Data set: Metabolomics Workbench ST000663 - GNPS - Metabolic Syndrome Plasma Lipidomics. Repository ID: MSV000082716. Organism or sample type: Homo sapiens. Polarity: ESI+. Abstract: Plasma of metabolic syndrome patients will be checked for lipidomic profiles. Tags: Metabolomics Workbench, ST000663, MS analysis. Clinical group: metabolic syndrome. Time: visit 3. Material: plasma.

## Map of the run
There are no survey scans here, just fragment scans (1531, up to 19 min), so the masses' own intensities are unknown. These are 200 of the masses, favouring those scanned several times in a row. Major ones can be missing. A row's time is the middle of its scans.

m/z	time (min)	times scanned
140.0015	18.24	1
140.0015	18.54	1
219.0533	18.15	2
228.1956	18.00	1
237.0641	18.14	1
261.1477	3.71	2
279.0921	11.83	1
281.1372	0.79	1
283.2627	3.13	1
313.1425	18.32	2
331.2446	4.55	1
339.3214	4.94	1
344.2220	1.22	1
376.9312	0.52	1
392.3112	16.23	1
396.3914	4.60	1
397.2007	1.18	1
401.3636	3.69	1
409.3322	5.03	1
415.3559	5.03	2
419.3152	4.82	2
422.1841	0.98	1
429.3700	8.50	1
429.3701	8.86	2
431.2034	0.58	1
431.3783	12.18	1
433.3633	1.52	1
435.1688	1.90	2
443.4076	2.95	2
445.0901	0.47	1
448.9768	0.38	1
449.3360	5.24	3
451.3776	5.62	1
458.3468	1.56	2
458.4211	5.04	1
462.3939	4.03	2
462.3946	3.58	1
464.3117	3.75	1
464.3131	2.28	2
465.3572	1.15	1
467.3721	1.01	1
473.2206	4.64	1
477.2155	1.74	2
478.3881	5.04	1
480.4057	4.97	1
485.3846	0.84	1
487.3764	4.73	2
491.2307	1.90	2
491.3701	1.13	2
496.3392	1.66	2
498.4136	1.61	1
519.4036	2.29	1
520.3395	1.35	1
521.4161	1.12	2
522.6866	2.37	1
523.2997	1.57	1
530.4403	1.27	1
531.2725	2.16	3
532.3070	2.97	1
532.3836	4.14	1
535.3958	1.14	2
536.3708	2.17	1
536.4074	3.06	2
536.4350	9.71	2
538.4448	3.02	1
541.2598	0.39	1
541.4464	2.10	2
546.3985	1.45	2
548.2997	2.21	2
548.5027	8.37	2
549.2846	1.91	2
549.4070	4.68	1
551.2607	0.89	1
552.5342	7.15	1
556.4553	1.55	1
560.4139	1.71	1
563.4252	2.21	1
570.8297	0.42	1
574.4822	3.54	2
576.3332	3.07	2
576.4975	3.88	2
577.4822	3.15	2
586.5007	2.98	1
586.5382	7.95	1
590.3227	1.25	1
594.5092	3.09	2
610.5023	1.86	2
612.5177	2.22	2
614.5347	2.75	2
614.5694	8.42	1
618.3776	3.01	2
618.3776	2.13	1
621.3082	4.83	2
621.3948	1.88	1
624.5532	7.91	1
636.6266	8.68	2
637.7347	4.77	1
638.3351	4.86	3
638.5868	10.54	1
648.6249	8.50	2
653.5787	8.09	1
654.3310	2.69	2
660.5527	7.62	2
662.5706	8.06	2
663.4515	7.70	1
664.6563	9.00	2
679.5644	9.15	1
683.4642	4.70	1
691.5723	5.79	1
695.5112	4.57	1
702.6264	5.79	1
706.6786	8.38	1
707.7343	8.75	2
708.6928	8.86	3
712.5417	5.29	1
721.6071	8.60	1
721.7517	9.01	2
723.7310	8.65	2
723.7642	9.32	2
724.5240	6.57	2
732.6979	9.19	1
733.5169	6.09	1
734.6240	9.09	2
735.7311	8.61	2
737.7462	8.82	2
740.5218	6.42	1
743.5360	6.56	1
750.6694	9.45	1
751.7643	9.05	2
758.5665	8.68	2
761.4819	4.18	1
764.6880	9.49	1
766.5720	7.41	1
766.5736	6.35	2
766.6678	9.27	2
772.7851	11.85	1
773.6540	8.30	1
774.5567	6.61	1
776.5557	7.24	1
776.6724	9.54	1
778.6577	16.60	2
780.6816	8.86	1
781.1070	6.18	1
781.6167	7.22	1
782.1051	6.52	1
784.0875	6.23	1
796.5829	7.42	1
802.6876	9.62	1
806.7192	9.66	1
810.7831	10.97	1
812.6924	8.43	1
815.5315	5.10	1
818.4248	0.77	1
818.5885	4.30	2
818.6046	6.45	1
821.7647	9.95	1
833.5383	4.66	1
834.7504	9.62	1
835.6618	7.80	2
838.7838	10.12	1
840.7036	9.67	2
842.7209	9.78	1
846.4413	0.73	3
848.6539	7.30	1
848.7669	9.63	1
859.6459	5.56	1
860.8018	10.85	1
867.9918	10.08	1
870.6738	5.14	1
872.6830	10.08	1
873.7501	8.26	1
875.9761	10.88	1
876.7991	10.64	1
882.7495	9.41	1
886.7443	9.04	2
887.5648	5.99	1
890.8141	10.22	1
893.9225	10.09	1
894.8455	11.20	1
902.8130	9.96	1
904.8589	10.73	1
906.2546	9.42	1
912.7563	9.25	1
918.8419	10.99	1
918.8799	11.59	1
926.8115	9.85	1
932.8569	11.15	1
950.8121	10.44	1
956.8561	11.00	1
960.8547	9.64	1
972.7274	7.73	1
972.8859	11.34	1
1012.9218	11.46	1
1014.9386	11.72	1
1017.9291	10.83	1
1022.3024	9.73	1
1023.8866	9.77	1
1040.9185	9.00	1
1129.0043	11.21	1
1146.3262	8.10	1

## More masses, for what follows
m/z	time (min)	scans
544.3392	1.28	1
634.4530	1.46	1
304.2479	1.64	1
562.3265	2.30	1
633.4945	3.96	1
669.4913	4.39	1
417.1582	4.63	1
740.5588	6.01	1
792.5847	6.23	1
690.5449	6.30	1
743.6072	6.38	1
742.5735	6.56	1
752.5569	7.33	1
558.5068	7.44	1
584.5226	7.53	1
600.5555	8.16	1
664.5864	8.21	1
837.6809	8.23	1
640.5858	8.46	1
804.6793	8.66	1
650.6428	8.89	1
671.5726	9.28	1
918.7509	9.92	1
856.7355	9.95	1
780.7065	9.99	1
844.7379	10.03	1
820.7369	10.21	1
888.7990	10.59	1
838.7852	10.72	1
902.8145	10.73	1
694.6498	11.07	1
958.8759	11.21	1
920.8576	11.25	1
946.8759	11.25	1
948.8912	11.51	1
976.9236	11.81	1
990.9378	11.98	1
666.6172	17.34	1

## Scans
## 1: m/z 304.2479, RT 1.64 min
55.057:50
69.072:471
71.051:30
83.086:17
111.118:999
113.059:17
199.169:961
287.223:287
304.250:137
Likely 2,2,4-Trimethyl-1,3-pentadienol diisobutyrate, CC(C)C(=O)OCC(C)(C)C(OC(=O)C(C)C)C(C)C (C16H30O4, [M+NH4]+). Class: Carboxylic acids and derivatives.
Possible structures for C16H30O4 [M+NH4]+ (probability): 2,2,4-Trimethyl-1,3-pentadienol diisobutyrate, CC(C)C(=O)OCC(C)(C)C(OC(=O)C(C)C)C(C)C: 89%; not listed: 11%
Peaks: 111.118 C8H15+ (C8H19NO4 lost); 199.169 C12H23O2+ (C4H11NO2 lost); 287.223 C16H31O4+ (NH3 lost); 304.250 C16H34NO4+ (precursor)

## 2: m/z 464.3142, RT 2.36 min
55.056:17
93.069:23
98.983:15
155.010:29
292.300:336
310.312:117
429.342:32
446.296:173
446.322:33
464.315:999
[M+H]+ of LPE O-18:2, C23H46NO6P.
Peaks: 93.069 C7H9+; 98.983 H4O4P+; 155.010 C3H8O5P+; 292.300 C20H38N+ (C3H9O6P lost); 310.312 C20H40NO+ (C3H7O5P lost); 464.315 C23H47NO6P+ (precursor)

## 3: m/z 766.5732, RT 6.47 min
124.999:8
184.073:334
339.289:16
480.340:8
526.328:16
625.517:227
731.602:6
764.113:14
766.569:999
Level 3: PC O-36:5 | C44H80NO7P | [M+H]+.
Peaks: 184.073 C5H15NO4P+; 339.289 C21H39O3+; 526.328 C28H49NO6P+; 766.569 C44H81NO7P+ (precursor)

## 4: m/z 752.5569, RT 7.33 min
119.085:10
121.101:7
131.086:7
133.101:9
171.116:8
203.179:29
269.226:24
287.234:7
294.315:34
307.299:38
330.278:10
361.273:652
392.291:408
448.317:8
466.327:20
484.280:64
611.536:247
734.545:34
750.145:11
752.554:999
[M+H]+ of PE O-38:5, C43H78NO7P.
Peaks: 203.179 C15H23+; 294.315 C20H40N+; 307.299 C21H39O+; 361.273 C23H37O3+; 392.291 C20H43NO4P+; 484.280 C25H43NO6P+; 611.536 C41H71O3+ (C2H8NO4P lost); 734.545 C43H77NO6P+ (H2O lost); 752.554 C43H79NO7P+ (precursor)

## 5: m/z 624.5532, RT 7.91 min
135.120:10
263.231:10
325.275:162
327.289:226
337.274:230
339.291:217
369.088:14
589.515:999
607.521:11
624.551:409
Level 3: DG 35:2 | C38H70O5 | [M+NH4]+.
Peaks: 325.275 C20H37O3+; 327.289 C20H39O3+; 337.274 C21H37O3+; 339.291 C21H39O3+; 624.551 C38H74NO5+ (precursor)

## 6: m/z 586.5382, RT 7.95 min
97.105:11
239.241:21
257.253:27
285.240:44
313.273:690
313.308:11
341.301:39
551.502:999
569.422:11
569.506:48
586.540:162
The fragments point to diacylglycerol: DG 16:0_16:0, C35H68O5, [M+NH4]+. Branching and the place of the chain on the backbone are not determined.
Peaks: 313.273 C19H37O3+; 551.502 C35H67O4+ (H2O + NH3 lost); 586.540 C35H72NO5+ (precursor)

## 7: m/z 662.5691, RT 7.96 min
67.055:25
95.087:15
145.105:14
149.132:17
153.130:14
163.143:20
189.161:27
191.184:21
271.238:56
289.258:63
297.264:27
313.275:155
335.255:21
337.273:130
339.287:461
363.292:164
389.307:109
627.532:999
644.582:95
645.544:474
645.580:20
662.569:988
Lipid: DG 38:4 (C41H72O5, [M+NH4]+). Only the total of carbons and double bonds is known.
Peaks: 313.275 C19H37O3+; 337.273 C21H37O3+; 363.292 C23H39O3+; 389.307 C25H41O3+; 627.532 C41H71O4+ (H2O + NH3 lost); 645.544 C41H73O5+ (NH3 lost); 662.569 C41H76NO5+ (precursor)

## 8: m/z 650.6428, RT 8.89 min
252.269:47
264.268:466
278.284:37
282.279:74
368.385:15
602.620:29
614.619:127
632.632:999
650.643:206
[M+H]+ of Cer 18:1;O2/24:0, C42H83NO3 (rule-based lipid annotation). Double-bond positions are not determined.
Peaks: 252.269 C17H34N+; 264.268 C18H34N+; 282.279 C18H36NO+; 614.619 C42H80NO+ (2 H2O lost); 632.632 C42H82NO2+ (H2O lost); 650.643 C42H84NO3+ (precursor)

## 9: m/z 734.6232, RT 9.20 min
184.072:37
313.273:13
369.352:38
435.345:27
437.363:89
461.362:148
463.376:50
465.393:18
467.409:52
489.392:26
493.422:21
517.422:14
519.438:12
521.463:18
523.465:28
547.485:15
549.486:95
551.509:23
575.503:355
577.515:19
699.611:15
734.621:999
Level 3: TG 42:3 | C45H80O6 | [M+NH4]+. Only the total of carbons and double bonds is known.
Peaks: 369.352 C27H45+; 435.345 C27H47O4+; 437.363 C27H49O4+; 461.362 C29H49O4+; 463.376 C29H51O4+; 465.393 C29H53O4+; 467.409 C29H55O4+; 489.392 C31H53O4+; 493.422 C31H57O4+; 517.422 C33H57O4+; 549.486 C35H65O4+ (C10H19NO2 lost); 575.503 C37H67O4+ (C8H17NO2 lost)

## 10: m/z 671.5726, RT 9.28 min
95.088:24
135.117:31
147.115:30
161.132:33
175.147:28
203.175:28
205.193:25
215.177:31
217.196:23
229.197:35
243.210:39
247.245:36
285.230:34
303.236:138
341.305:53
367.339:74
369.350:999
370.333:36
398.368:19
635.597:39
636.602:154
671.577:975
A weak lead: CE 20:5, C47H74O2, [M+H]+. A better scan would help confirm this.
Peaks: 367.339 C27H43+; 369.350 C27H45+; 671.577 C47H75O2+ (precursor)

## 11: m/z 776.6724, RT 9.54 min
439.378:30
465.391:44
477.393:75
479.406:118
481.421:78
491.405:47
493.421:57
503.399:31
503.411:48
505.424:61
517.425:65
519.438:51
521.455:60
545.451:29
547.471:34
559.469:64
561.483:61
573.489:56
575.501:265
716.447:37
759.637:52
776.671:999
Lipid: TG 45:3 (C48H86O6, [M+NH4]+). Sum composition; the individual chains are not resolved.
Peaks: 439.378 C27H51O4+; 465.391 C29H53O4+; 477.393 C30H53O4+; 479.406 C30H55O4+; 503.399 C31H53NO4+•; 503.411 C32H55O4+; 505.424 C32H57O4+; 517.425 C33H57O4+; 519.438 C33H59O4+; 521.455 C33H61O4+; 547.471 C35H63O4+; 559.469 C36H63O4+; 573.489 C37H65O4+; 575.501 C37H67O4+; 776.671 C48H90NO6+ (precursor)

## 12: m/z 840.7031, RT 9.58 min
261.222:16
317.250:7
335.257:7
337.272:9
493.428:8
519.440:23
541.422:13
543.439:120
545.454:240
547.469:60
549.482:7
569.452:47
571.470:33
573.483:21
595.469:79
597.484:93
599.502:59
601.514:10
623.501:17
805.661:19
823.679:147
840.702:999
[M+NH4]+ of TG 50:6, C53H90O6 (rule-based lipid annotation). Sum composition; the individual chains are not resolved.
Peaks: 261.222 C18H29O+; 519.440 C33H59O4+; 541.422 C35H57O4+; 543.439 C35H59O4+; 545.454 C35H61O4+; 547.469 C35H63O4+; 571.470 C37H63O4+; 595.469 C39H63O4+; 597.484 C39H65O4+; 599.502 C39H67O4+; 623.501 C41H67O4+; 823.679 C53H91O6+ (NH3 lost); 840.702 C53H94NO6+ (precursor)

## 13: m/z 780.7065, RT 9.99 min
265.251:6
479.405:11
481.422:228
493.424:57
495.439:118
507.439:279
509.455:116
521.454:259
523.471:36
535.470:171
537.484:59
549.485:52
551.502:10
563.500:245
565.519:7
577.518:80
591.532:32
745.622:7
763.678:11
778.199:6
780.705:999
Lipid: TG 45:1 (C48H90O6, [M+NH4]+).
Peaks: 481.422 C30H57O4+; 493.424 C31H57O4+; 495.439 C31H59O4+; 507.439 C32H59O4+; 509.455 C32H61O4+; 521.454 C33H61O4+; 523.471 C33H63O4+; 535.470 C34H63O4+; 549.485 C35H65O4+; 577.518 C37H69O4+; 591.532 C38H71O4+ (C10H23NO2 lost); 780.705 C48H94NO6+ (precursor)

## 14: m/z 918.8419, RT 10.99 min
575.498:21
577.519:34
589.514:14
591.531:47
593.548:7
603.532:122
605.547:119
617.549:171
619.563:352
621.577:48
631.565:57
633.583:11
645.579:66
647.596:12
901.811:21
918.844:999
Level 3: TG 55:2 | C58H108O6 | [M+NH4]+. Sum composition; the individual chains are not resolved.
Peaks: 577.519 C37H69O4+; 603.532 C39H71O4+; 605.547 C39H73O4+; 617.549 C40H73O4+; 619.563 C40H75O4+; 631.565 C41H75O4+; 645.579 C42H77O4+; 918.844 C58H112NO6+ (precursor)

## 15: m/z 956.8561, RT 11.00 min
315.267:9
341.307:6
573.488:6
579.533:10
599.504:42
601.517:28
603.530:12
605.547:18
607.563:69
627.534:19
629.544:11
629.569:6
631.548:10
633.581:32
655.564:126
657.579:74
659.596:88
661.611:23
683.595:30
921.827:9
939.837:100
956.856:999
Level 3: TG 58:4 | C61H110O6 | [M+NH4]+. Sum composition; the individual chains are not resolved.
Peaks: 315.267 C22H35O+; 341.307 C21H41O3+; 573.488 C37H65O4+; 579.533 C37H71O4+; 599.504 C39H67O4+; 601.517 C39H69O4+; 605.547 C39H73O4+; 607.563 C39H75O4+; 627.534 C41H71O4+; 629.569 C38H77O6+; 633.581 C41H77O4+; 655.564 C43H75O4+; 657.579 C43H77O4+; 659.596 C43H79O4+; 661.611 C43H81O4+; 683.595 C45H79O4+; 921.827 C61H109O5+ (H2O + NH3 lost); 939.837 C61H111O6+ (NH3 lost); 956.856 C61H114NO6+ (precursor)

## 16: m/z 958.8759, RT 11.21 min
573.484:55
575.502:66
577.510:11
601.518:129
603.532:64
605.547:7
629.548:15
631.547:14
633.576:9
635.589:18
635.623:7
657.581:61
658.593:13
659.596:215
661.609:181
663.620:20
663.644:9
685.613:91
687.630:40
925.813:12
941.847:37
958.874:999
[M+NH4]+ of TG 58:3, C61H112O6 (rule-based lipid annotation).
Peaks: 575.502 C37H67O4+; 601.518 C39H69O4+; 603.532 C39H71O4+; 629.548 C41H73O4+; 657.581 C43H77O4+; 659.596 C43H79O4+; 661.609 C43H81O4+; 685.613 C45H81O4+; 687.630 C45H83O4+; 941.847 C61H113O6+ (NH3 lost); 958.874 C61H116NO6+ (precursor)

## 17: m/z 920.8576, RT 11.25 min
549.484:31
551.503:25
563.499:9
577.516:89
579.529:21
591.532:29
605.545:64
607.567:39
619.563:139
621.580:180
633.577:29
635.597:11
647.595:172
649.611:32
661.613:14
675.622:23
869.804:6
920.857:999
Level 3: TG 55:1 | C58H110O6 | [M+NH4]+.
Peaks: 551.503 C35H67O4+; 577.516 C37H69O4+; 591.532 C38H71O4+; 607.567 C39H75O4+; 619.563 C40H75O4+; 621.580 C40H77O4+; 635.597 C41H79O4+; 647.595 C42H79O4+; 649.611 C42H81O4+; 661.613 C43H81O4+; 920.857 C58H114NO6+ (precursor)

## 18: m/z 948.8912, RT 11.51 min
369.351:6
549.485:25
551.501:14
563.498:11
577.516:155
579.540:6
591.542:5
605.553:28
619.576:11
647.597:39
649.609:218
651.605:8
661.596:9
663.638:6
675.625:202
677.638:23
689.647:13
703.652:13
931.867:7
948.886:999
Lipid: TG 57:1 (C60H114O6, [M+NH4]+).
Peaks: 549.485 C35H65O4+; 551.501 C35H67O4+; 577.516 C37H69O4+; 605.553 C39H73O4+; 647.597 C42H79O4+; 649.609 C42H81O4+; 675.625 C44H83O4+; 689.647 C45H85O4+; 948.886 C60H118NO6+ (precursor)

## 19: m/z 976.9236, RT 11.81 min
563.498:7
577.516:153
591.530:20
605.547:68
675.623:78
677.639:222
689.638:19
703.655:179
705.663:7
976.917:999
triacylglycerol; TG 59:1; C62H118O6; [M+NH4]+. Sum composition; the individual chains are not resolved.
Peaks: 577.516 C37H69O4+; 605.547 C39H73O4+; 703.655 C46H87O4+; 976.917 C62H122NO6+ (precursor)

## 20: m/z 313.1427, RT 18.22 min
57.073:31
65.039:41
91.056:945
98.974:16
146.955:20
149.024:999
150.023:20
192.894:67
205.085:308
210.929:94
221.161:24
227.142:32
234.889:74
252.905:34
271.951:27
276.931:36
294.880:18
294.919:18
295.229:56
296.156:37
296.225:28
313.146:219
Likely Benzyl butyl phthalate, CCCCOC(=O)c1ccccc1C(=O)OCc1ccccc1 or a close isomer (C19H20O4, [M+H]+). A better scan would help confirm this.
Peaks: 65.039 C5H5+; 149.024 C8H5O3+ (C11H16O lost); 205.085 C12H13O3+ (C7H8O lost); 313.146 C19H21O4+ (precursor)

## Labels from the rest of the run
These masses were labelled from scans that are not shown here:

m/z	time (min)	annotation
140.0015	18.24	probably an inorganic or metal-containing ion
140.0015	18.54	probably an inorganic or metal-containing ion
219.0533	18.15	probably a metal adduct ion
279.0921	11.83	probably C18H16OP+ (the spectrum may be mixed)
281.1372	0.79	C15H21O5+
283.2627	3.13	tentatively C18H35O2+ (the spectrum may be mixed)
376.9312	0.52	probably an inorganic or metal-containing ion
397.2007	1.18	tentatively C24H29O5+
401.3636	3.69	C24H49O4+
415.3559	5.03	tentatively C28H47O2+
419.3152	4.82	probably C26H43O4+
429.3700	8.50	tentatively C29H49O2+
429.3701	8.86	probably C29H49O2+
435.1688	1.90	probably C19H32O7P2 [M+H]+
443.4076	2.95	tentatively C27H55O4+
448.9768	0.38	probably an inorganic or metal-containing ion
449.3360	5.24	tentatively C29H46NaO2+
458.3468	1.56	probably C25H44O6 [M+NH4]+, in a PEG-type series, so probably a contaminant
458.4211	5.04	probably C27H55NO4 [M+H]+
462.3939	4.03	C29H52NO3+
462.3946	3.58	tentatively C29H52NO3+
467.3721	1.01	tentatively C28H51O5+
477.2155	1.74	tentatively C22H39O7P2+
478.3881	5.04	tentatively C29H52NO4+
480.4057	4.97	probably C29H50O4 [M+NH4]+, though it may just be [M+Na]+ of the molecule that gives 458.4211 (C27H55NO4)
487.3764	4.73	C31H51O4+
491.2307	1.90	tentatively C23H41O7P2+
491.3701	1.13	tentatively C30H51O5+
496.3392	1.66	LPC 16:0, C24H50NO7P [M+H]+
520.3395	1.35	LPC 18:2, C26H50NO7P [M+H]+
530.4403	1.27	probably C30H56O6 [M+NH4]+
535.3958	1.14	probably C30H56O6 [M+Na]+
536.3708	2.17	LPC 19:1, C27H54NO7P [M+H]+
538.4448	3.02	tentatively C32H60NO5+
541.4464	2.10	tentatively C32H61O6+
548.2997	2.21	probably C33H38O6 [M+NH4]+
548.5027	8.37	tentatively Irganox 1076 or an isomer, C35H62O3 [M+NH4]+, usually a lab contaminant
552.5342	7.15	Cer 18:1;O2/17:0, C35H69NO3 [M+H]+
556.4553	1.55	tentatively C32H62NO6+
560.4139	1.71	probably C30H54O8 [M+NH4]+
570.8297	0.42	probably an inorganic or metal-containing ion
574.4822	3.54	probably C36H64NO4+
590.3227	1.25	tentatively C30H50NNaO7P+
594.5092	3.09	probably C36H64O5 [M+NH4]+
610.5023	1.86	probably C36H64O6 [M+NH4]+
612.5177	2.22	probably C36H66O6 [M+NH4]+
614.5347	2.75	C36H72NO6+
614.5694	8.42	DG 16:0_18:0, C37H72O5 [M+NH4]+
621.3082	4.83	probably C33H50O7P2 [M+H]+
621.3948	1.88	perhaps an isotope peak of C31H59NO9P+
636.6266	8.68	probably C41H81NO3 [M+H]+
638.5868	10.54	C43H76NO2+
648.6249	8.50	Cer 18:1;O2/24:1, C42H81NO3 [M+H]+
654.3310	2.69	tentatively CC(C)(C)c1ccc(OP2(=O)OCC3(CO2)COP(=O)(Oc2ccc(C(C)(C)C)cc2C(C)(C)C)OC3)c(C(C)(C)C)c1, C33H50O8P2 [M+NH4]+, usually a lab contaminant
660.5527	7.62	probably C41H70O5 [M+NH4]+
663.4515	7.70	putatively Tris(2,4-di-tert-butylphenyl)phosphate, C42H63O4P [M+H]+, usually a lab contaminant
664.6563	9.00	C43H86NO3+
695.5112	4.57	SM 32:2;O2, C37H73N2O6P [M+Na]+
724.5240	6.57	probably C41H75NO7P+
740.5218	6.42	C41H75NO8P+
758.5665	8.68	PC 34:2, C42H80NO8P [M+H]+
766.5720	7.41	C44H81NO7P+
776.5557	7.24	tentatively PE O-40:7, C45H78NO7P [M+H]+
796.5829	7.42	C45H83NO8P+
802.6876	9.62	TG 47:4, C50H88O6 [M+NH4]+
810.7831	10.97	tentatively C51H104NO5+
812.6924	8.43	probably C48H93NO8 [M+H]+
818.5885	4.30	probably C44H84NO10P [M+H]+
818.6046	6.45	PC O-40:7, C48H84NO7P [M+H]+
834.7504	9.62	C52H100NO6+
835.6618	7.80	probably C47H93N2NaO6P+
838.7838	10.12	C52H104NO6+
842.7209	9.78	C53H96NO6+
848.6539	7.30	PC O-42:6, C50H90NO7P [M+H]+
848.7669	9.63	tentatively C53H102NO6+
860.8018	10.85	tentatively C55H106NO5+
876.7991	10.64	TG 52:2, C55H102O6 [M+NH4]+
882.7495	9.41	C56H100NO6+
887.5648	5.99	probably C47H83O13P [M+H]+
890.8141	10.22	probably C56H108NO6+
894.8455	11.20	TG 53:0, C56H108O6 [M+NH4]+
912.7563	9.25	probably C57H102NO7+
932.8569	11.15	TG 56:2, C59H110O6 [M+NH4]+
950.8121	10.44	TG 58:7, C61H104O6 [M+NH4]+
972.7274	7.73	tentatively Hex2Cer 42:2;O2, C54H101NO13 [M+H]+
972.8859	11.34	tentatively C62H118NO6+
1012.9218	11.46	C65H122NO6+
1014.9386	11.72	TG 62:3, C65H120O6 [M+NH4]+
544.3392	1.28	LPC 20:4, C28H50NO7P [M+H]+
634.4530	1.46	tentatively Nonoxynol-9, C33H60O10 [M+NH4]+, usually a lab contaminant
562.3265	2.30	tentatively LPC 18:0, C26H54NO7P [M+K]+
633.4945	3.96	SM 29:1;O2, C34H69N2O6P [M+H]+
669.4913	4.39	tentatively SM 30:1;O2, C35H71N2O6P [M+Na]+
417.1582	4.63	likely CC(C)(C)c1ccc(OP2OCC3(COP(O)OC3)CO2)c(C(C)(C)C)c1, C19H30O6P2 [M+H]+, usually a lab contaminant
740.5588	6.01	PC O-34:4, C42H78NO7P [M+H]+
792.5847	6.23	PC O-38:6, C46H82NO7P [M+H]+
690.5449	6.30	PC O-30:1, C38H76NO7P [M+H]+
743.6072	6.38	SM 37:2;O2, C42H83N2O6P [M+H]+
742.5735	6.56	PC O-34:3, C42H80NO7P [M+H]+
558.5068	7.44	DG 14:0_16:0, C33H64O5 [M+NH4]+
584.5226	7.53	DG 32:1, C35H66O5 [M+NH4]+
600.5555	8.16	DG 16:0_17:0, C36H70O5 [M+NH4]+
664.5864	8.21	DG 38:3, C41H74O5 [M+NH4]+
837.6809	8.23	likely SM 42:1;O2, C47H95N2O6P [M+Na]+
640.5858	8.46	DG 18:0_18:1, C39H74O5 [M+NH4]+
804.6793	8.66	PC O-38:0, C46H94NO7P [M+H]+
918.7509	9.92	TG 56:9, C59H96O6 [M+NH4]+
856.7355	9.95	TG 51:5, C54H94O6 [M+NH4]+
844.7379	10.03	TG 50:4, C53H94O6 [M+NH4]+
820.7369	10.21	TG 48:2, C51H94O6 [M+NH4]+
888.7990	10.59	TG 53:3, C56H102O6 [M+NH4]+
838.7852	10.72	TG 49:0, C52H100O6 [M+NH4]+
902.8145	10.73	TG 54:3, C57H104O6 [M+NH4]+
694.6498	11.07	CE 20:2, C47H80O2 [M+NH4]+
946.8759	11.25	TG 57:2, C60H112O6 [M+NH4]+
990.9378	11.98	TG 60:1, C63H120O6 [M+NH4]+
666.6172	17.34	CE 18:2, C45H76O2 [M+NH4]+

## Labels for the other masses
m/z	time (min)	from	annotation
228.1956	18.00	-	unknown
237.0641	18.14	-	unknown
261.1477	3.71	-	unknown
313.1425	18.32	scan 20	likely Benzyl butyl phthalate or an isomer, C19H20O4 [M+H]+, usually a lab contaminant
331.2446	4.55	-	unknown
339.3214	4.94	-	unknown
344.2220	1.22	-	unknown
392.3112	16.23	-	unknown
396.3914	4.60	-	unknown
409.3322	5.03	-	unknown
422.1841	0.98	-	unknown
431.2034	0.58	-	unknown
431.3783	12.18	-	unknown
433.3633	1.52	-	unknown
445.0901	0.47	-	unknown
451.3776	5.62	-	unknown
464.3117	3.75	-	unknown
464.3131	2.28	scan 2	LPE O-18:2, C23H46NO6P [M+H]+
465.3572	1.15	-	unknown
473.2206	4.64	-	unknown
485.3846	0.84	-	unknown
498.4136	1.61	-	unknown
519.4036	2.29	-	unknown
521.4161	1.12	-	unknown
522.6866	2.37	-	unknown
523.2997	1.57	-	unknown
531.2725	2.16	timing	probably [M+H]+ of the molecule that gives 548.2997 (C33H38O6)
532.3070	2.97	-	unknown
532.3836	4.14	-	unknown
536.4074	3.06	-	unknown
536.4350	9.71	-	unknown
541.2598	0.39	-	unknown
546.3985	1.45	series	probably an ethoxylated polymer, in a series with steps of C2H4O
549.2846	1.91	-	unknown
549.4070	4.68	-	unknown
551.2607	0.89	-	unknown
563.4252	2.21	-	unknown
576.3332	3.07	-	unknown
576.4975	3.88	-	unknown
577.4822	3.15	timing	probably [M+H]+ of the molecule that gives 594.5092 (C36H64O5)
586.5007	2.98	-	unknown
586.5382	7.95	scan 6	DG 16:0_16:0, C35H68O5 [M+NH4]+
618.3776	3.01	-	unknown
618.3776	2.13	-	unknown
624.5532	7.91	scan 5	DG 35:2, C38H70O5 [M+NH4]+
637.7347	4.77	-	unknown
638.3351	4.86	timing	probably [M+NH4]+ of the molecule that gives 621.3082 (C33H50O7P2)
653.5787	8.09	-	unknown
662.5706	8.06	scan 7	DG 38:4, C41H72O5 [M+NH4]+
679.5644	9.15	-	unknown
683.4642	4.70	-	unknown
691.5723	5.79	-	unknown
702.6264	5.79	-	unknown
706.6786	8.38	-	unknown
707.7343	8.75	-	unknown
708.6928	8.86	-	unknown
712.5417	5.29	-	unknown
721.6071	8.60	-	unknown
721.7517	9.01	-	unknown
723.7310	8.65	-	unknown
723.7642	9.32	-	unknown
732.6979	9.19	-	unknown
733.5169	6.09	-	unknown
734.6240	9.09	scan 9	TG 42:3, C45H80O6 [M+NH4]+
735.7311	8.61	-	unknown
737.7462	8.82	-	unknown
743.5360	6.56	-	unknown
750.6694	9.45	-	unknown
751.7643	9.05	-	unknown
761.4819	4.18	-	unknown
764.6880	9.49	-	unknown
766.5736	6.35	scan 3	PC O-36:5, C44H80NO7P [M+H]+
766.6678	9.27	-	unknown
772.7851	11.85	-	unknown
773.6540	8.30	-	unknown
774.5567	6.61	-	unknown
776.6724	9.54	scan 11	TG 45:3, C48H86O6 [M+NH4]+
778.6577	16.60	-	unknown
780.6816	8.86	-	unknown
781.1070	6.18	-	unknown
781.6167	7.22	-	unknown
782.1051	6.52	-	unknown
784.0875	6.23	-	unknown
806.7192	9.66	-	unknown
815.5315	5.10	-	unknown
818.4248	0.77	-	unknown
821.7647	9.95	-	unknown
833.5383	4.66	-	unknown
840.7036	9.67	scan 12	TG 50:6, C53H90O6 [M+NH4]+
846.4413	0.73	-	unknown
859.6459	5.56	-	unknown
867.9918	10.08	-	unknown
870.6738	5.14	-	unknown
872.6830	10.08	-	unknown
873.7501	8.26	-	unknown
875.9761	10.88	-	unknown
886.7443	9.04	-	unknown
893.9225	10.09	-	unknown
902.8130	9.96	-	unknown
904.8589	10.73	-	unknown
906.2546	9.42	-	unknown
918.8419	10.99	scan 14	TG 55:2, C58H108O6 [M+NH4]+
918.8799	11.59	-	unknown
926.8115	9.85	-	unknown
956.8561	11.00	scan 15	TG 58:4, C61H110O6 [M+NH4]+
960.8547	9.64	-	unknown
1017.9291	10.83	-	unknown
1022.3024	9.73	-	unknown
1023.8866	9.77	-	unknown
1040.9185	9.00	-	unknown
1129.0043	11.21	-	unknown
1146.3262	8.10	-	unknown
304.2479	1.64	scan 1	likely 2,2,4-Trimethyl-1,3-pentadienol diisobutyrate, C16H30O4 [M+NH4]+, usually a lab contaminant
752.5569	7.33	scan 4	PE O-38:5, C43H78NO7P [M+H]+
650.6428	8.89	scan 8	Cer 18:1;O2/24:0, C42H83NO3 [M+H]+
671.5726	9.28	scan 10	tentatively CE 20:5, C47H74O2 [M+H]+
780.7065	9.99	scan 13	TG 45:1, C48H90O6 [M+NH4]+
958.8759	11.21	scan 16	TG 58:3, C61H112O6 [M+NH4]+
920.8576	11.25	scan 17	TG 55:1, C58H110O6 [M+NH4]+
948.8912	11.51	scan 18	TG 57:1, C60H114O6 [M+NH4]+
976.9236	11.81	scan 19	TG 59:1, C62H118O6 [M+NH4]+

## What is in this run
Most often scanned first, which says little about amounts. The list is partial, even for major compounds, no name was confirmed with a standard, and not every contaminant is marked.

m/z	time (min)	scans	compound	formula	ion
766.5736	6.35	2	PC O-36:5	C44H80NO7P	[M+H]+
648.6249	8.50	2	Cer 18:1;O2/24:1	C42H81NO3	[M+H]+
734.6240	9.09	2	TG 42:3	C45H80O6	[M+NH4]+
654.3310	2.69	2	tentatively CC(C)(C)c1ccc(OP2(=O)OCC3(CO2)COP(=O)(Oc2ccc(C(C)(C)C)cc2C(C)(C)C)OC3)c(C(C)(C)C)c1, usually a lab contaminant	C33H50O8P2	[M+NH4]+
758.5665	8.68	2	PC 34:2	C42H80NO8P	[M+H]+
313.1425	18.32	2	likely Benzyl butyl phthalate or an isomer, usually a lab contaminant	C19H20O4	[M+H]+
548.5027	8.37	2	tentatively Irganox 1076 or an isomer, usually a lab contaminant	C35H62O3	[M+NH4]+
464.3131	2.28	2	LPE O-18:2	C23H46NO6P	[M+H]+
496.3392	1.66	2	LPC 16:0	C24H50NO7P	[M+H]+
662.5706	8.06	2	DG 38:4	C41H72O5	[M+NH4]+
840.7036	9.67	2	TG 50:6	C53H90O6	[M+NH4]+
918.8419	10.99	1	TG 55:2	C58H108O6	[M+NH4]+
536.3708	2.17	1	LPC 19:1	C27H54NO7P	[M+H]+
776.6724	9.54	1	TG 45:3	C48H86O6	[M+NH4]+
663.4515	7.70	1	putatively Tris(2,4-di-tert-butylphenyl)phosphate, usually a lab contaminant	C42H63O4P	[M+H]+
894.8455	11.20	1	TG 53:0	C56H108O6	[M+NH4]+
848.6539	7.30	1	PC O-42:6	C50H90NO7P	[M+H]+
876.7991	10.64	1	TG 52:2	C55H102O6	[M+NH4]+
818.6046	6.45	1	PC O-40:7	C48H84NO7P	[M+H]+
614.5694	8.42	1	DG 16:0_18:0	C37H72O5	[M+NH4]+
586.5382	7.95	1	DG 16:0_16:0	C35H68O5	[M+NH4]+
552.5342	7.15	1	Cer 18:1;O2/17:0	C35H69NO3	[M+H]+
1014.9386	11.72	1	TG 62:3	C65H120O6	[M+NH4]+
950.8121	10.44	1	TG 58:7	C61H104O6	[M+NH4]+
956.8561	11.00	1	TG 58:4	C61H110O6	[M+NH4]+
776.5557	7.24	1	tentatively PE O-40:7	C45H78NO7P	[M+H]+
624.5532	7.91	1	DG 35:2	C38H70O5	[M+NH4]+
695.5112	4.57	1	SM 32:2;O2	C37H73N2O6P	[M+Na]+
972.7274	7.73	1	tentatively Hex2Cer 42:2;O2	C54H101NO13	[M+H]+
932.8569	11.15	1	TG 56:2	C59H110O6	[M+NH4]+
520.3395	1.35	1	LPC 18:2	C26H50NO7P	[M+H]+
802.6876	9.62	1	TG 47:4	C50H88O6	[M+NH4]+
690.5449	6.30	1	PC O-30:1	C38H76NO7P	[M+H]+
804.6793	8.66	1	PC O-38:0	C46H94NO7P	[M+H]+
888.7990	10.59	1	TG 53:3	C56H102O6	[M+NH4]+
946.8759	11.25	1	TG 57:2	C60H112O6	[M+NH4]+
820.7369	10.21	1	TG 48:2	C51H94O6	[M+NH4]+
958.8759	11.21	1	TG 58:3	C61H112O6	[M+NH4]+
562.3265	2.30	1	tentatively LPC 18:0	C26H54NO7P	[M+K]+
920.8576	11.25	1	TG 55:1	C58H110O6	[M+NH4]+
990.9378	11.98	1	TG 60:1	C63H120O6	[M+NH4]+
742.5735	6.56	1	PC O-34:3	C42H80NO7P	[M+H]+
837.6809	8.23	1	likely SM 42:1;O2	C47H95N2O6P	[M+Na]+
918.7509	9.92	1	TG 56:9	C59H96O6	[M+NH4]+
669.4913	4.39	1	tentatively SM 30:1;O2	C35H71N2O6P	[M+Na]+
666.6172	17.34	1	CE 18:2	C45H76O2	[M+NH4]+
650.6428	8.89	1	Cer 18:1;O2/24:0	C42H83NO3	[M+H]+
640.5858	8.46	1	DG 18:0_18:1	C39H74O5	[M+NH4]+
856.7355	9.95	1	TG 51:5	C54H94O6	[M+NH4]+
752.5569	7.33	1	PE O-38:5	C43H78NO7P	[M+H]+
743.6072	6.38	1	SM 37:2;O2	C42H83N2O6P	[M+H]+
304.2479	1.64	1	likely 2,2,4-Trimethyl-1,3-pentadienol diisobutyrate, usually a lab contaminant	C16H30O4	[M+NH4]+
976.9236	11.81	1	TG 59:1	C62H118O6	[M+NH4]+
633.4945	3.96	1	SM 29:1;O2	C34H69N2O6P	[M+H]+
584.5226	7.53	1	DG 32:1	C35H66O5	[M+NH4]+
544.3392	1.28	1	LPC 20:4	C28H50NO7P	[M+H]+
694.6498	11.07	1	CE 20:2	C47H80O2	[M+NH4]+
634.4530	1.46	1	tentatively Nonoxynol-9, usually a lab contaminant	C33H60O10	[M+NH4]+
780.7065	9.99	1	TG 45:1	C48H90O6	[M+NH4]+
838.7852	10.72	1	TG 49:0	C52H100O6	[M+NH4]+
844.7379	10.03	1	TG 50:4	C53H94O6	[M+NH4]+
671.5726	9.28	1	tentatively CE 20:5	C47H74O2	[M+H]+
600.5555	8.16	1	DG 16:0_17:0	C36H70O5	[M+NH4]+
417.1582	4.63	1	likely CC(C)(C)c1ccc(OP2OCC3(COP(O)OC3)CO2)c(C(C)(C)C)c1, usually a lab contaminant	C19H30O6P2	[M+H]+
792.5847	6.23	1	PC O-38:6	C46H82NO7P	[M+H]+
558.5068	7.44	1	DG 14:0_16:0	C33H64O5	[M+NH4]+
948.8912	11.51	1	TG 57:1	C60H114O6	[M+NH4]+
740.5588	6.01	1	PC O-34:4	C42H78NO7P	[M+H]+
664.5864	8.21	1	DG 38:3	C41H74O5	[M+NH4]+
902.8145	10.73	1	TG 54:3	C57H104O6	[M+NH4]+